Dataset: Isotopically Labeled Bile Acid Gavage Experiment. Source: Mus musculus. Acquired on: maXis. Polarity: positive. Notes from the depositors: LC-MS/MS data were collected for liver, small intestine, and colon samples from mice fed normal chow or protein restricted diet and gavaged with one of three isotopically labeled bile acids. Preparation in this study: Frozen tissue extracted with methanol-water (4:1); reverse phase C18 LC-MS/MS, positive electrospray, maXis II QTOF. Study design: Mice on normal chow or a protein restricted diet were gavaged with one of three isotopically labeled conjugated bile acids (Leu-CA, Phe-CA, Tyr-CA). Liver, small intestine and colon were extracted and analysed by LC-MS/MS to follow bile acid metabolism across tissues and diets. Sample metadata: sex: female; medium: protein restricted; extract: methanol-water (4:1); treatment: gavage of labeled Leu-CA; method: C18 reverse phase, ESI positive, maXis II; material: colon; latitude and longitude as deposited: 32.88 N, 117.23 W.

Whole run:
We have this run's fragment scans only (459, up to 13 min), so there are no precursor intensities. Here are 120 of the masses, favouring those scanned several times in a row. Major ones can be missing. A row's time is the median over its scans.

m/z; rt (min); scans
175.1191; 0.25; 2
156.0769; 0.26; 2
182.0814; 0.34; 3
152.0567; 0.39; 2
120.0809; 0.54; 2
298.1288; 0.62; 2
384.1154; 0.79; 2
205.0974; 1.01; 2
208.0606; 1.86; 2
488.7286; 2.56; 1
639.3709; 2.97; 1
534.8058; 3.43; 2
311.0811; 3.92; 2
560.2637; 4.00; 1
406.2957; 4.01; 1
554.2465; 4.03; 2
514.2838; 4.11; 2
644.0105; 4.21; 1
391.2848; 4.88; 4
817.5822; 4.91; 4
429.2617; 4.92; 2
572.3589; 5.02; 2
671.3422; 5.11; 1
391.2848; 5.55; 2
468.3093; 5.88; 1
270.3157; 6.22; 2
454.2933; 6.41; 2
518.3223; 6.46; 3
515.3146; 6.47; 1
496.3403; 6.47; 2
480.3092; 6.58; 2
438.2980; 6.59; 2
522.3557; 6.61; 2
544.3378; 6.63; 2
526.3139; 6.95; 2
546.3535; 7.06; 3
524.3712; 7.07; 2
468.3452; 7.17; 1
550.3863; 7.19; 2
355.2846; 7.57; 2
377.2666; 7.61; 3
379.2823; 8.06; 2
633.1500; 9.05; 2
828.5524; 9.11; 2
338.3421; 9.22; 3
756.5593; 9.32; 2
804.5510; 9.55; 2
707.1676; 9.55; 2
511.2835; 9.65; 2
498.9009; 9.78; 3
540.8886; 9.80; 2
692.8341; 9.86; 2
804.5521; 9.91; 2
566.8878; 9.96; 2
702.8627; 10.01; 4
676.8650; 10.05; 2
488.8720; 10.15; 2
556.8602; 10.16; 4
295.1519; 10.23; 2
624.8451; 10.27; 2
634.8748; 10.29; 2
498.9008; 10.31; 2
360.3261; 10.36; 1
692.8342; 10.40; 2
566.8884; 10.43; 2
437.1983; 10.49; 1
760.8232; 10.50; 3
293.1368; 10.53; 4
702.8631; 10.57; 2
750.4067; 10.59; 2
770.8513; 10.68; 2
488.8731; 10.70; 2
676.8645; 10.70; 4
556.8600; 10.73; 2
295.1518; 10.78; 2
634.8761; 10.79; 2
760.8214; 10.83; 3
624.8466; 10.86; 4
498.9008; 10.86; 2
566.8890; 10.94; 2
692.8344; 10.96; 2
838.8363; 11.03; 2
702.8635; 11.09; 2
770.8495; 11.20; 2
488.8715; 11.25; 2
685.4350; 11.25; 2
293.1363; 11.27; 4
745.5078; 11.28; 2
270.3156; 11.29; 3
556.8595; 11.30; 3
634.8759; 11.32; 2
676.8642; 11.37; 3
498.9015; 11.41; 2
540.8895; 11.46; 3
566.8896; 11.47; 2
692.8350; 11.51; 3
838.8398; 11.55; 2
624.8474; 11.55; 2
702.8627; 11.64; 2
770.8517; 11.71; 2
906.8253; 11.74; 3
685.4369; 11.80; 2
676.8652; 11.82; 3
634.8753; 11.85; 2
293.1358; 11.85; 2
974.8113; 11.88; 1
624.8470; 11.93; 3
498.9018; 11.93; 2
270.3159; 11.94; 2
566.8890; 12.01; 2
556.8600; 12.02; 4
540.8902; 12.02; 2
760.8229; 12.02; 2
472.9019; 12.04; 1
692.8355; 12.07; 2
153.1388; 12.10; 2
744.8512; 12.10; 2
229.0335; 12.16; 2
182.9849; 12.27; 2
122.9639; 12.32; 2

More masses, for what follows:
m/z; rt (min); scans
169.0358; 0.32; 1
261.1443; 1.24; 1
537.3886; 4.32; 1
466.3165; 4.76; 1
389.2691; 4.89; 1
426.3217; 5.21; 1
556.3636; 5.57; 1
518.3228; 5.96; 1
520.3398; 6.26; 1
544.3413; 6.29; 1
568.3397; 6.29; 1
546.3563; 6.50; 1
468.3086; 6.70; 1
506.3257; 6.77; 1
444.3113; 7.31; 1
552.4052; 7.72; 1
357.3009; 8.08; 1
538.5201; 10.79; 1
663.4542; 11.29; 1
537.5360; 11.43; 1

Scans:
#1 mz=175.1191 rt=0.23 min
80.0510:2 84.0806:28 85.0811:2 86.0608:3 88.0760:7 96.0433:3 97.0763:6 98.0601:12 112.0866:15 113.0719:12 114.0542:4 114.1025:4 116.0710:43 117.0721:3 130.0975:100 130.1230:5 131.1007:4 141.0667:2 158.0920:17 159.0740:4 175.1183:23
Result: [M+H]+ of C6H14N4O2, probably Arginine, NC(N)=NCCCC(N)C(=O)O.
Candidates for C6H14N4O2 [M+H]+, with the chance of each:
- Arginine, NC(N)=NCCCC(N)C(=O)O, p=0.88
- something else, p=0.12
Peaks:
- 84.0806 C5H10N+ (CH5N3O2 lost)
- 88.0760 C4H10NO+ (C2H5N3O lost)
- 97.0763 C5H9N2+ (CH6N2O2 lost)
- 98.0601 C5H8NO+ (CH7N3O lost)
- 112.0866 C5H10N3+ (CH5NO2 lost)
- 113.0719 C5H9N2O+ (CH6N2O lost)
- 114.1025 C5H12N3+ (CH3NO2 lost)
- 116.0710 C5H10NO2+ (CH5N3 lost)
- 130.0975 C5H12N3O+ (CH3NO lost)
- 158.0920 C6H12N3O2+ (NH3 lost)
- 175.1183 C6H15N4O2+ (precursor)

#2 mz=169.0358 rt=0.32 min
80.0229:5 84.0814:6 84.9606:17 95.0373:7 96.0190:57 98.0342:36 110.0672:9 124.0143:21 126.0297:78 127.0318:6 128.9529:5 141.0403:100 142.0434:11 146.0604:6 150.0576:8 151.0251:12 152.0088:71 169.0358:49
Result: Level 3: C5H4N4O3 | [M+H]+ | Uric acid or isomer | O=c1[nH]c(=O)c2[nH]c(=O)[nH]c2[nH]1.
Peaks:
- 96.0190 C3H2N3O+ (C2H3NO2 lost)
- 98.0342 C3H4N3O+ (C2HNO2 lost)
- 124.0143 C4H2N3O2+ (CH3NO lost)
- 126.0297 C4H4N3O2+ (HNCO lost)
- 141.0403 C4H5N4O2+ (CO lost)
- 151.0251 C5H3N4O2+ (H2O lost)
- 169.0358 C5H5N4O3+ (precursor)

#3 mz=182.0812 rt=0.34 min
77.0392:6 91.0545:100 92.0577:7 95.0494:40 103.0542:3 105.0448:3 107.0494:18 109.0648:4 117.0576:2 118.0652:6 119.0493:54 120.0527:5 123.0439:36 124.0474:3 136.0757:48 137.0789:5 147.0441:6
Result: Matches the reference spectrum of Tyrosine. Formula C9H11NO3, ion [M+H]+, structure NC(Cc1ccc(O)cc1)C(=O)O.
Peaks:
- 77.0392 C6H5+ phenyl
- 91.0545 C7H7+ benzyl/tropylium
- 95.0494 C6H7O+ (C3H5NO2 lost)
- 103.0542 C8H7+ (CH5NO3 lost)
- 107.0494 C7H7O+ hydroxybenzyl
- 109.0648 C7H9O+ (C2H3NO2 lost)
- 118.0652 C8H8N+ (CH2O2 + H2O lost)
- 119.0493 C8H7O+ (CH5NO2 lost)
- 123.0439 C7H7O2+ (C2H5NO lost)
- 136.0757 C8H10NO+ tyrosine immonium
- 147.0441 C9H7O2+ (H2O + NH3 lost)

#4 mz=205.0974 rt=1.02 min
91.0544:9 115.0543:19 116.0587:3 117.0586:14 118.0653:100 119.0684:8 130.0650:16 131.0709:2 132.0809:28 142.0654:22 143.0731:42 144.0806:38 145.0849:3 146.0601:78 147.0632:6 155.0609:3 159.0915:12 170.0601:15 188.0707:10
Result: Putatively Tryptophan (C11H12N2O2, [M+H]+): NC(Cc1c[nH]c2ccccc12)C(=O)O.
Peaks:
- 91.0544 C7H7+
- 115.0543 C9H7+ (C2H6N2O2 lost)
- 118.0653 C8H8N+ (C3H5NO2 lost)
- 130.0650 C9H8N+ indolylmethyl (quinolinium)
- 132.0809 C9H10N+ (C2H3NO2 lost)
- 142.0654 C10H8N+ (CH5NO2 lost)
- 143.0731 C10H9N+•
- 144.0806 C10H10N+ (CH3NO2 lost)
- 146.0601 C9H8NO+ (C2H5NO lost)
- 159.0915 C10H11N2+ tryptophan immonium
- 170.0601 C11H8NO+ (H2O + NH3 lost)
- 188.0707 C11H10NO2+ (NH3 lost)

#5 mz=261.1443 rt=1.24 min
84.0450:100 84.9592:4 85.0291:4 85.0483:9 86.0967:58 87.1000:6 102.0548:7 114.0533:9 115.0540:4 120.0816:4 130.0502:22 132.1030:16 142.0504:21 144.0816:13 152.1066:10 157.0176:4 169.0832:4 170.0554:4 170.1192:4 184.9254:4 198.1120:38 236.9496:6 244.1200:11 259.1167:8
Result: Formula C11H20N2O5, ion [M+H]+. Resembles gamma-Glutamylleucine (CC(C)CC(NC(=O)CCC(N)C(=O)O)C(=O)O) but not peak for peak; possibly an isomer.
Peaks:
- 84.0450 C4H6NO+
- 86.0967 C5H12N+
- 130.0502 C5H8NO3+
- 132.1030 C6H14NO2+
- 142.0504 C6H8NO3+
- 152.1066 C9H14NO+
- 198.1120 C10H16NO3+ (CH5NO2 lost)

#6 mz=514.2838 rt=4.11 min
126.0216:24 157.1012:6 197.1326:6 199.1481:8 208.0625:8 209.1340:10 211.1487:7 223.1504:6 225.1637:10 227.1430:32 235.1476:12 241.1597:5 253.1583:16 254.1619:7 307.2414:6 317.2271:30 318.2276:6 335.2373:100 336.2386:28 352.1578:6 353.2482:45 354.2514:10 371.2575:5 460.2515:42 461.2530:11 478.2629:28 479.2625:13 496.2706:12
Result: [M+H]+ of C26H43NO7S, probably 7-oxo-taurodeoxycholate, CC(CCC(=O)NCCS(=O)(=O)O)C1CCC2C3C(=O)CC4CC(O)CCC4(C)C3CC(O)C12C.
Candidates for C26H43NO7S [M+H]+, with the chance of each:
- 7-oxo-taurodeoxycholate, CC(CCC(=O)NCCS(=O)(=O)O)C1CCC2C3C(=O)CC4CC(O)CCC4(C)C3CC(O)C12C, p=0.70
- something else, p=0.30
Peaks:
- 126.0216 C2H8NO3S+
- 157.1012 C12H13+
- 197.1326 C15H17+
- 199.1481 C15H19+
- 211.1487 C16H19+
- 225.1637 C17H21+
- 227.1430 C16H19O+
- 235.1476 C18H19+
- 241.1597 C17H21O+
- 253.1583 C18H21O+
- 307.2414 C23H31+
- 317.2271 C24H29+
- 335.2373 C24H31O+
- 352.1578 C18H26NO4S+
- 353.2482 C24H33O2+
- 371.2575 C24H35O3+
- 460.2515 C26H38NO4S+ (3 H2O lost)
- 478.2629 C26H40NO5S+ (2 H2O lost)

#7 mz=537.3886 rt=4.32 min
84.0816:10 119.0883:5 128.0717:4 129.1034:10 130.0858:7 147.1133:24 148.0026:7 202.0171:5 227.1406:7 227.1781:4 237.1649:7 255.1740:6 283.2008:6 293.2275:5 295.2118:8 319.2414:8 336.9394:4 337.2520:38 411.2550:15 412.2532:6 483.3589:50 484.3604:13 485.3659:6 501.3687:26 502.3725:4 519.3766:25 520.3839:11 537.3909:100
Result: Tentatively Lys-CA, CC(CCC(=O)NC(CCCCN)C(=O)O)C1CCC2C3C(O)CC4CC(O)CCC4(C)C3CC(O)C12C (C30H52N2O6, [M+H]+). Likely class: Steroids and steroid derivatives.
Candidates for C30H52N2O6 [M+H]+, with the chance of each:
- Lys-CA, CC(CCC(=O)NC(CCCCN)C(=O)O)C1CCC2C3C(O)CC4CC(O)CCC4(C)C3CC(O)C12C, p=0.54
- something else, p=0.46
Peaks:
- 84.0816 C5H10N+
- 128.0717 C6H10NO2+
- 129.1034 C6H13N2O+
- 130.0858 C6H12NO2+
- 147.1133 C6H15N2O2+
- 237.1649 C18H21+
- 255.1740 C18H23O+
- 293.2275 C22H29+
- 295.2118 C14H31O6+
- 483.3589 C30H47N2O3+ (3 H2O lost)
- 501.3687 C30H49N2O4+ (2 H2O lost)
- 537.3909 C30H53N2O6+ (precursor)

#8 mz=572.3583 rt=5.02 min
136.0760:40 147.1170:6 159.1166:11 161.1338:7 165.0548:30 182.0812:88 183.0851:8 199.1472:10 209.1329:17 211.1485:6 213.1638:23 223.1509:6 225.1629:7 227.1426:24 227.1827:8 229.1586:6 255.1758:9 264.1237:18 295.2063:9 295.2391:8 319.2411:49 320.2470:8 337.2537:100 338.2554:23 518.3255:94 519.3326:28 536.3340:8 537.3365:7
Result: Tyr-CA, C33H49NO7, [M+H]+, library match (level 2). SMILES CC(CCC(=O)NC(Cc1ccc(O)cc1)C(=O)O)C1CCC2C3C(O)CC4CC(O)CCC4(C)C3CC(O)C12C Stereochemistry is not determined.
Peaks:
- 136.0760 C8H10NO+ tyrosine immonium
- 147.1170 C11H15+
- 159.1166 C12H15+
- 165.0548 C9H9O3+
- 182.0812 C9H12NO3+
- 209.1329 C16H17+
- 211.1485 C16H19+
- 213.1638 C16H21+
- 227.1426 C16H19O+
- 229.1586 C16H21O+
- 264.1237 C14H18NO4+
- 295.2063 C21H27O+
- 337.2537 C24H33O+
- 518.3255 C33H44NO4+ (3 H2O lost)
- 519.3326 C30H47O7+ (C3H3N lost)

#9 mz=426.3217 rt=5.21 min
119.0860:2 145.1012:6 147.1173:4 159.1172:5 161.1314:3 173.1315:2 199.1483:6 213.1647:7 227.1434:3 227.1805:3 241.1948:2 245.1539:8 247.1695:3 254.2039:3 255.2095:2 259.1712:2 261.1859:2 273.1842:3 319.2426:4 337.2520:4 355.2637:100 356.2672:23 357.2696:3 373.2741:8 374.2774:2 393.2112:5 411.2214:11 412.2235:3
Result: C24H40O5, [M+NH4]+: cholic acid or an isomer (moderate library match). CC(CCC(=O)O)C1CCC2C3C(O)CC4CC(O)CCC4(C)C3CC(O)C12C.
Peaks:
- 119.0860 C9H11+
- 145.1012 C11H13+
- 147.1173 C11H15+
- 159.1172 C12H15+
- 199.1483 C15H19+
- 213.1647 C16H21+
- 227.1434 C16H19O+
- 227.1805 C17H23+
- 337.2520 C24H33O+
- 355.2637 C24H35O2+
- 373.2741 C24H37O3+ (2 H2O + NH3 lost)

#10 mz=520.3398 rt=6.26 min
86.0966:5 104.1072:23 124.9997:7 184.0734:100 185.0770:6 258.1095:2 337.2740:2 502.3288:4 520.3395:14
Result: Fragments are those of a lysophosphatidylcholine. Mass fits LPC 18:2, C26H50NO7P, as [M+H]+.
Peaks:
- 86.0966 C5H12N+
- 104.1072 C5H14NO+
- 124.9997 C2H6O4P+
- 184.0734 C5H15NO4P+
- 502.3288 C26H49NO6P+ (H2O lost)
- 520.3395 C26H51NO7P+ (precursor)

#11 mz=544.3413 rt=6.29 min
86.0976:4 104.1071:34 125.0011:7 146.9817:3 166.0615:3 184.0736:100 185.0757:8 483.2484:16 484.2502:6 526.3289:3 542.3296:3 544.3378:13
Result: Tentatively the lipid LPC 20:4 (C28H50NO7P, [M+H]+). This scan alone may not settle the call.
Peaks:
- 104.1071 C5H14NO+
- 184.0736 C5H15NO4P+
- 544.3378 C28H51NO7P+ (precursor)

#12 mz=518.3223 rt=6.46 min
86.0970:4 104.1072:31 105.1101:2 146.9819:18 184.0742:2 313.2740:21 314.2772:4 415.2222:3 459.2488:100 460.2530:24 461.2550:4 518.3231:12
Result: Tentative: LPC 16:0 (C24H50NO7P, [M+Na]+).
Peaks:
- 86.0970 C5H12N+
- 104.1072 C5H14NO+
- 146.9819 C2H5NaO4P+
- 313.2740 C19H37O3+
- 415.2222 C19H37NaO6P+
- 459.2488 C21H41NaO7P+ (C3H9N lost)
- 518.3231 C24H50NNaO7P+ (precursor)

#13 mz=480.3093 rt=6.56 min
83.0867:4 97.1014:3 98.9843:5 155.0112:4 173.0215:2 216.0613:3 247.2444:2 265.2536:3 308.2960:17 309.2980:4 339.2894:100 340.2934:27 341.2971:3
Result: Level 3: LPE 18:1 | C23H46NO7P | [M+H]+.
Peaks:
- 98.9843 H4O4P+
- 155.0112 C3H8O5P+
- 308.2960 C20H38NO+
- 339.2894 C21H39O3+

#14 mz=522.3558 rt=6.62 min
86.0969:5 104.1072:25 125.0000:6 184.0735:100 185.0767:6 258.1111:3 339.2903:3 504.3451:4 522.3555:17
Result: lysophosphatidylcholine; LPC 18:1; C26H52NO7P; [M+H]+.
Peaks:
- 86.0969 C5H12N+
- 104.1072 C5H14NO+
- 125.0000 C2H6O4P+
- 184.0735 C5H15NO4P+
- 522.3555 C26H53NO7P+ (precursor)

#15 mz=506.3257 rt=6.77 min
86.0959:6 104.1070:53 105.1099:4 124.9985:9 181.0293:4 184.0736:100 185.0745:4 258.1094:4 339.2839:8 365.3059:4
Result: LPC 17:2, C25H48NO7P, [M+H]+; lysophosphatidylcholine by its class-specific fragments.
Peaks:
- 86.0959 C5H12N+
- 104.1070 C5H14NO+
- 184.0736 C5H15NO4P+

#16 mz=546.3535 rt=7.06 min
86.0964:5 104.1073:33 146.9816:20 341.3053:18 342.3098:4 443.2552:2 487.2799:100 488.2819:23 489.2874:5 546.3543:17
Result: C26H54NO7P, seen as [M+Na]+: LPC 18:0. The spectrum gives chain length, not branching or attachment site.
Peaks:
- 86.0964 C5H12N+
- 104.1073 C5H14NO+
- 146.9816 C2H5NaO4P+
- 341.3053 C21H41O3+
- 487.2799 C23H45NaO7P+ (C3H9N lost)
- 546.3543 C26H54NNaO7P+ (precursor)

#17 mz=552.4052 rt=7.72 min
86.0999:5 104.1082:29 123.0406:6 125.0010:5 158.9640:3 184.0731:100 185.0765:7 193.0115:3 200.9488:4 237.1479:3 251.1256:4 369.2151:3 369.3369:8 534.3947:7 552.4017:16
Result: Level 3: LPC 20:0 | C28H58NO7P | [M+H]+. Branching and the place of the chain on the backbone are not determined.
Peaks:
- 184.0731 C5H15NO4P+
- 369.3369 C23H45O3+
- 552.4017 C28H59NO7P+ (precursor)

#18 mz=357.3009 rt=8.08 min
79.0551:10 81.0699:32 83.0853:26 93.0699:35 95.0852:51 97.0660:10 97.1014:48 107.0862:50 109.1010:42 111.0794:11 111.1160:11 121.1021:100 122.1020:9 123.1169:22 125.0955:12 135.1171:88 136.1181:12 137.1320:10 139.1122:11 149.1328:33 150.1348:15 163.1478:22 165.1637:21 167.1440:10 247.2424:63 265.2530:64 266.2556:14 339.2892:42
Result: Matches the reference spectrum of MG 18:1: C21H40O4, ion [M+H]+. Double-bond position and branching are not determined.
Peaks:
- 81.0699 C6H9+
- 83.0853 C6H11+
- 93.0699 C7H9+
- 95.0852 C7H11+
- 97.1014 C7H13+
- 107.0862 C8H11+
- 109.1010 C8H13+
- 111.1160 C8H15+
- 121.1021 C9H13+
- 123.1169 C9H15+
- 125.0955 C8H13O+
- 135.1171 C10H15+
- 137.1320 C10H17+
- 139.1122 C9H15O+
- 149.1328 C11H17+
- 163.1478 C12H19+
- 165.1637 C12H21+
- 247.2424 C18H31+
- 265.2530 C18H33O+ (C3H8O3 lost)
- 339.2892 C21H39O3+ (H2O lost)

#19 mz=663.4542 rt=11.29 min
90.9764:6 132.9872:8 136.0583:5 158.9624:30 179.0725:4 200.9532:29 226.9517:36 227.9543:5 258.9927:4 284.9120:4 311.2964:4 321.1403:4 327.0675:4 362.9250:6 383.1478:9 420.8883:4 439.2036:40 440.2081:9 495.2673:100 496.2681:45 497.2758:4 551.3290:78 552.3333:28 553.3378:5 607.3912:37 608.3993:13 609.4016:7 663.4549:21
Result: [M+H]+ of C42H63O4P, probably Tris(2,4-di-tert-butylphenyl)phosphate, CC(C)(C)c1ccc(OP(=O)(Oc2ccc(C(C)(C)C)cc2C(C)(C)C)Oc2ccc(C(C)(C)C)cc2C(C)(C)C)c(C(C)(C)C)c1. Likely class: Organic phosphoric acids and derivatives.
Candidates for C42H63O4P [M+H]+, with the chance of each:
- Tris(2,4-di-tert-butylphenyl)phosphate, CC(C)(C)c1ccc(OP(=O)(Oc2ccc(C(C)(C)C)cc2C(C)(C)C)Oc2ccc(C(C)(C)C)cc2C(C)(C)C)c(C(C)(C)C)c1, p=0.80
- something else, p=0.20
Peaks:
- 439.2036 C26H32O4P+
- 495.2673 C30H40O4P+
- 551.3290 C34H48O4P+
- 607.3912 C38H56O4P+ (C4H8 lost)
- 608.3993 C38H57O4P+•
- 663.4549 C42H64O4P+ (precursor)

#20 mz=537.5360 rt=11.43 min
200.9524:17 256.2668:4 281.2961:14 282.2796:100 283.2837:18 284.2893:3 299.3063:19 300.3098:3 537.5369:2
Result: [M+H]+ of C34H68N2O2; a weak lead is N-[2-(hexadecanoylamino)ethyl]hexadecanamide, CCCCCCCCCCCCCCCC(=O)NCCNC(=O)CCCCCCCCCCCCCCC or something close to it. This scan alone may not settle the call.
Peaks:
- 281.2961 C18H37N2+
- 282.2796 C18H36NO+
- 299.3063 C18H39N2O+
- 537.5369 C34H69N2O2+ (precursor)

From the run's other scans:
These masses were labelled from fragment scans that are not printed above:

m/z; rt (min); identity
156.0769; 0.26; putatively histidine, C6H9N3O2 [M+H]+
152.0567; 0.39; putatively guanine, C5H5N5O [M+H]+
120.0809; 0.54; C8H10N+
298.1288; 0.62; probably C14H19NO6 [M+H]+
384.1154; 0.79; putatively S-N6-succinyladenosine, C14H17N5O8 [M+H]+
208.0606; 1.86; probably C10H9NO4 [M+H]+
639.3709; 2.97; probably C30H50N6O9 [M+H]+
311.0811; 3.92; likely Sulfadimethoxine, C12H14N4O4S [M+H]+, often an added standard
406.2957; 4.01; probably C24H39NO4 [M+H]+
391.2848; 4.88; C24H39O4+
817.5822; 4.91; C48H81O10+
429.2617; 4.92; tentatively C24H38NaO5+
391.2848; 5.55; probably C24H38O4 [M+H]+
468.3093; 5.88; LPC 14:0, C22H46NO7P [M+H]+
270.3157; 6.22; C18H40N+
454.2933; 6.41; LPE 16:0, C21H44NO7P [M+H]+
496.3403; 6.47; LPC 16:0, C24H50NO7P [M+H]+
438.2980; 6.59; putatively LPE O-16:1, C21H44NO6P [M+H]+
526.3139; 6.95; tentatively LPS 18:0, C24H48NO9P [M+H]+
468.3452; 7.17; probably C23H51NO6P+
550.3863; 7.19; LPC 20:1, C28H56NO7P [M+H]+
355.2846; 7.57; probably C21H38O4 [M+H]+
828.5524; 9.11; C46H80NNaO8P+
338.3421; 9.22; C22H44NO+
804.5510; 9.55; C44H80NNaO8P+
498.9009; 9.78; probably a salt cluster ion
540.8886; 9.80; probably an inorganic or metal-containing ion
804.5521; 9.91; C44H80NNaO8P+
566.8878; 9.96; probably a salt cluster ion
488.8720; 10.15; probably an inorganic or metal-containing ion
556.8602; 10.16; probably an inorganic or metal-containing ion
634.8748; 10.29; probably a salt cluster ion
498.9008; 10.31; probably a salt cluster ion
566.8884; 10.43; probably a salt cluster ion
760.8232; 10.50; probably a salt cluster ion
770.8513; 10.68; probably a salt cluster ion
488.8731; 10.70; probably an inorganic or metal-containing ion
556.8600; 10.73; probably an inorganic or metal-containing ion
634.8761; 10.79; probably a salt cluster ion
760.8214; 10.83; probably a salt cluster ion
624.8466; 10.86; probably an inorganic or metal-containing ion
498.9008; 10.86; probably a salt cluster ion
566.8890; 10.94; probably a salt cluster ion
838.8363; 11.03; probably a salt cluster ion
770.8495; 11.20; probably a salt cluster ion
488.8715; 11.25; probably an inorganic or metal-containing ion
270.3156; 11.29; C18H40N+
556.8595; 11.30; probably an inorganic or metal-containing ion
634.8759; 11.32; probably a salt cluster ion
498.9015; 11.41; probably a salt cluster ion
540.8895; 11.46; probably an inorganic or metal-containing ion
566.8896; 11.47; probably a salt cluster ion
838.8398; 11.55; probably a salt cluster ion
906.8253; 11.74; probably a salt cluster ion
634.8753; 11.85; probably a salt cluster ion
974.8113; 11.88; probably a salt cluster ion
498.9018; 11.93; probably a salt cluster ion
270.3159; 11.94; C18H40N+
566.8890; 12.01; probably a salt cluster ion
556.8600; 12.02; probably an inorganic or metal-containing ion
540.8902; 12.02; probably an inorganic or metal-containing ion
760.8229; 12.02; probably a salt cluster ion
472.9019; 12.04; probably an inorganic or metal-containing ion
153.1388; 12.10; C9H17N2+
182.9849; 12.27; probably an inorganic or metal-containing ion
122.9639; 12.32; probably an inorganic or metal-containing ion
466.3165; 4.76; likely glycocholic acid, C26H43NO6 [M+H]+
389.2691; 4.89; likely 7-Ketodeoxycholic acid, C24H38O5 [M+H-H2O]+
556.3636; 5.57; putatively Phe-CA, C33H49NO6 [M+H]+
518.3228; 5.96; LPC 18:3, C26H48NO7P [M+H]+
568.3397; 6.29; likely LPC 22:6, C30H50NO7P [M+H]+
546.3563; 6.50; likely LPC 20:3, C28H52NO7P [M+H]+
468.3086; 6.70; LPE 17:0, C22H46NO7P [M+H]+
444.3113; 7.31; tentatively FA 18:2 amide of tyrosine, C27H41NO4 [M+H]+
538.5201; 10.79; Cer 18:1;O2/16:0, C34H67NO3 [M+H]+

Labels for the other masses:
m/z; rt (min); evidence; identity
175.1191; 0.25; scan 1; likely Arginine, C6H14N4O2 [M+H]+
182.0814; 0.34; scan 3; putatively Tyrosine, C9H11NO3 [M+H]+
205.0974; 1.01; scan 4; putatively Tryptophan, C11H12N2O2 [M+H]+
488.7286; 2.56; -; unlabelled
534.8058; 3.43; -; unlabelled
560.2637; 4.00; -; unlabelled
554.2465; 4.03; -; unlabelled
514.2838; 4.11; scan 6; likely 7-oxo-taurodeoxycholate, C26H43NO7S [M+H]+
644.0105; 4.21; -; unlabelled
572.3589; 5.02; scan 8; putatively Tyr-CA, C33H49NO7 [M+H]+
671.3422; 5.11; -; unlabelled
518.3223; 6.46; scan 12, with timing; probably [M+Na]+ of the molecule that gives 496.3403 (LPC 16:0)
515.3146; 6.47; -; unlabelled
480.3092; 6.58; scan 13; LPE 18:1, C23H46NO7P [M+H]+
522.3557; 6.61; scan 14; LPC 18:1, C26H52NO7P [M+H]+
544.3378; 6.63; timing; probably [M+Na]+ of the molecule that gives 522.3557 (LPC 18:1)
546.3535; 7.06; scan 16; putatively LPC 18:0, C26H54NO7P [M+Na]+
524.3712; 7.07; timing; probably [M+H]+ of the molecule that gives 546.3535 (putatively LPC 18:0)
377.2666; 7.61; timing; probably [M+Na]+ of the molecule that gives 355.2846 (C21H38O4)
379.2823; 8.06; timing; probably [M+Na]+ of the molecule that gives 357.3009 (putatively MG 18:1)
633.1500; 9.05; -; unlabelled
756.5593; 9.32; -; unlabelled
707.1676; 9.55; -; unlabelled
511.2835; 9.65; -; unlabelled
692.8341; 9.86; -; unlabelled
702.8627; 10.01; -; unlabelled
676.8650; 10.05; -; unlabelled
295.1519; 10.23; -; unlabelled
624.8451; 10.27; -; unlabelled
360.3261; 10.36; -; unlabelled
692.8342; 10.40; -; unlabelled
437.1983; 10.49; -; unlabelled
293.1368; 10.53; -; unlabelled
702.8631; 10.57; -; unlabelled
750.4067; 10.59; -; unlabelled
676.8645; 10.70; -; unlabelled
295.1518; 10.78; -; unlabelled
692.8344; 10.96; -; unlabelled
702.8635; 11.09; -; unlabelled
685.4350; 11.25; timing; probably [M+Na]+ of the molecule that gives 663.4542 (likely Tris(2,4-di-tert-butylphenyl)phosphate), usually a lab contaminant
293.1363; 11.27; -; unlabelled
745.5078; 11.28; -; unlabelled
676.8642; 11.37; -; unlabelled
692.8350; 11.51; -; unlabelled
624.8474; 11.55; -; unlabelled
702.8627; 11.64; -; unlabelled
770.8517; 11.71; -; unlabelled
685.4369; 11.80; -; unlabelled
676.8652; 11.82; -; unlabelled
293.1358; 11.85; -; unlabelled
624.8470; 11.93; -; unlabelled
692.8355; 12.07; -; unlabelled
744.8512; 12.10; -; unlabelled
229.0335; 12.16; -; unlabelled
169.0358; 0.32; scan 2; tentatively Uric acid or an isomer, C5H4N4O3 [M+H]+
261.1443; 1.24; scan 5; tentatively gamma-Glutamylleucine or an isomer, C11H20N2O5 [M+H]+
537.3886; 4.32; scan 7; tentatively Lys-CA, C30H52N2O6 [M+H]+
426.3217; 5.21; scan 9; tentatively cholic acid or an isomer, C24H40O5 [M+NH4]+
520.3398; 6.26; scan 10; LPC 18:2, C26H50NO7P [M+H]+
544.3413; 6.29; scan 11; tentatively LPC 20:4, C28H50NO7P [M+H]+
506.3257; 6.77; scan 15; LPC 17:2, C25H48NO7P [M+H]+
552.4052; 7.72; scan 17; LPC 20:0, C28H58NO7P [M+H]+
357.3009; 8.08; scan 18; putatively MG 18:1, C21H40O4 [M+H]+
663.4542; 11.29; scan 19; likely Tris(2,4-di-tert-butylphenyl)phosphate, C42H63O4P [M+H]+, usually a lab contaminant
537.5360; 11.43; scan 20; tentatively N-[2-(hexadecanoylamino)ethyl]hexadecanamide or an isomer, C34H68N2O2 [M+H]+, usually a lab contaminant

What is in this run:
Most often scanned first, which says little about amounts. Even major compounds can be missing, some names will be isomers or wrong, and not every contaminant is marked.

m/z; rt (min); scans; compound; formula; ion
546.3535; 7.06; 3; putatively LPC 18:0; C26H54NO7P; [M+Na]+
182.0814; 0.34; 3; putatively Tyrosine; C9H11NO3; [M+H]+
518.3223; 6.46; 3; LPC 16:0; C24H50NO7P; probably [M+Na]+
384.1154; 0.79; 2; putatively S-N6-succinyladenosine; C14H17N5O8; [M+H]+
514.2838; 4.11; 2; likely 7-oxo-taurodeoxycholate; C26H43NO7S; [M+H]+
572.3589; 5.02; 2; putatively Tyr-CA; C33H49NO7; [M+H]+
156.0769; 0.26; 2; putatively histidine; C6H9N3O2; [M+H]+
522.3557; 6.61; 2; LPC 18:1; C26H52NO7P; [M+H]+
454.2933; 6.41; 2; LPE 16:0; C21H44NO7P; [M+H]+
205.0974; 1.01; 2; putatively Tryptophan; C11H12N2O2; [M+H]+
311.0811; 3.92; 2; likely Sulfadimethoxine, often an added standard; C12H14N4O4S; [M+H]+
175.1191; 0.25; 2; likely Arginine; C6H14N4O2; [M+H]+
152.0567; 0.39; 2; putatively guanine; C5H5N5O; [M+H]+
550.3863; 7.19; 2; LPC 20:1; C28H56NO7P; [M+H]+
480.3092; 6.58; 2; LPE 18:1; C23H46NO7P; [M+H]+
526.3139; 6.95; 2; tentatively LPS 18:0; C24H48NO9P; [M+H]+
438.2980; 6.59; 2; putatively LPE O-16:1; C21H44NO6P; [M+H]+
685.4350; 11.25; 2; likely Tris(2,4-di-tert-butylphenyl)phosphate, usually a lab contaminant; C42H63O4P; probably [M+Na]+
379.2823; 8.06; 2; putatively MG 18:1; C21H40O4; probably [M+Na]+
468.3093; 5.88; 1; LPC 14:0; C22H46NO7P; [M+H]+
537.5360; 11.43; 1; tentatively N-[2-(hexadecanoylamino)ethyl]hexadecanamide or an isomer, usually a lab contaminant; C34H68N2O2; [M+H]+
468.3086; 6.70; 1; LPE 17:0; C22H46NO7P; [M+H]+
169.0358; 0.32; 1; tentatively Uric acid or an isomer; C5H4N4O3; [M+H]+
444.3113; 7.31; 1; tentatively FA 18:2 amide of tyrosine; C27H41NO4; [M+H]+
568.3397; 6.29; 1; likely LPC 22:6; C30H50NO7P; [M+H]+
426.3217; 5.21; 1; tentatively cholic acid or an isomer; C24H40O5; [M+NH4]+
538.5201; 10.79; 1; Cer 18:1;O2/16:0; C34H67NO3; [M+H]+
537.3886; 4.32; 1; tentatively Lys-CA; C30H52N2O6; [M+H]+
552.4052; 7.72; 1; LPC 20:0; C28H58NO7P; [M+H]+
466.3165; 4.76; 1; likely glycocholic acid; C26H43NO6; [M+H]+
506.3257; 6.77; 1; LPC 17:2; C25H48NO7P; [M+H]+
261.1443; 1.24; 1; tentatively gamma-Glutamylleucine or an isomer; C11H20N2O5; [M+H]+
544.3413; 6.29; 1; tentatively LPC 20:4; C28H50NO7P; [M+H]+
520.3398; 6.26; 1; LPC 18:2; C26H50NO7P; [M+H]+
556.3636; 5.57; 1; putatively Phe-CA; C33H49NO6; [M+H]+
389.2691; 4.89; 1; likely 7-Ketodeoxycholic acid; C24H38O5; [M+H-H2O]+
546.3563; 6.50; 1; likely LPC 20:3; C28H52NO7P; [M+H]+
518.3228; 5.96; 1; LPC 18:3; C26H48NO7P; [M+H]+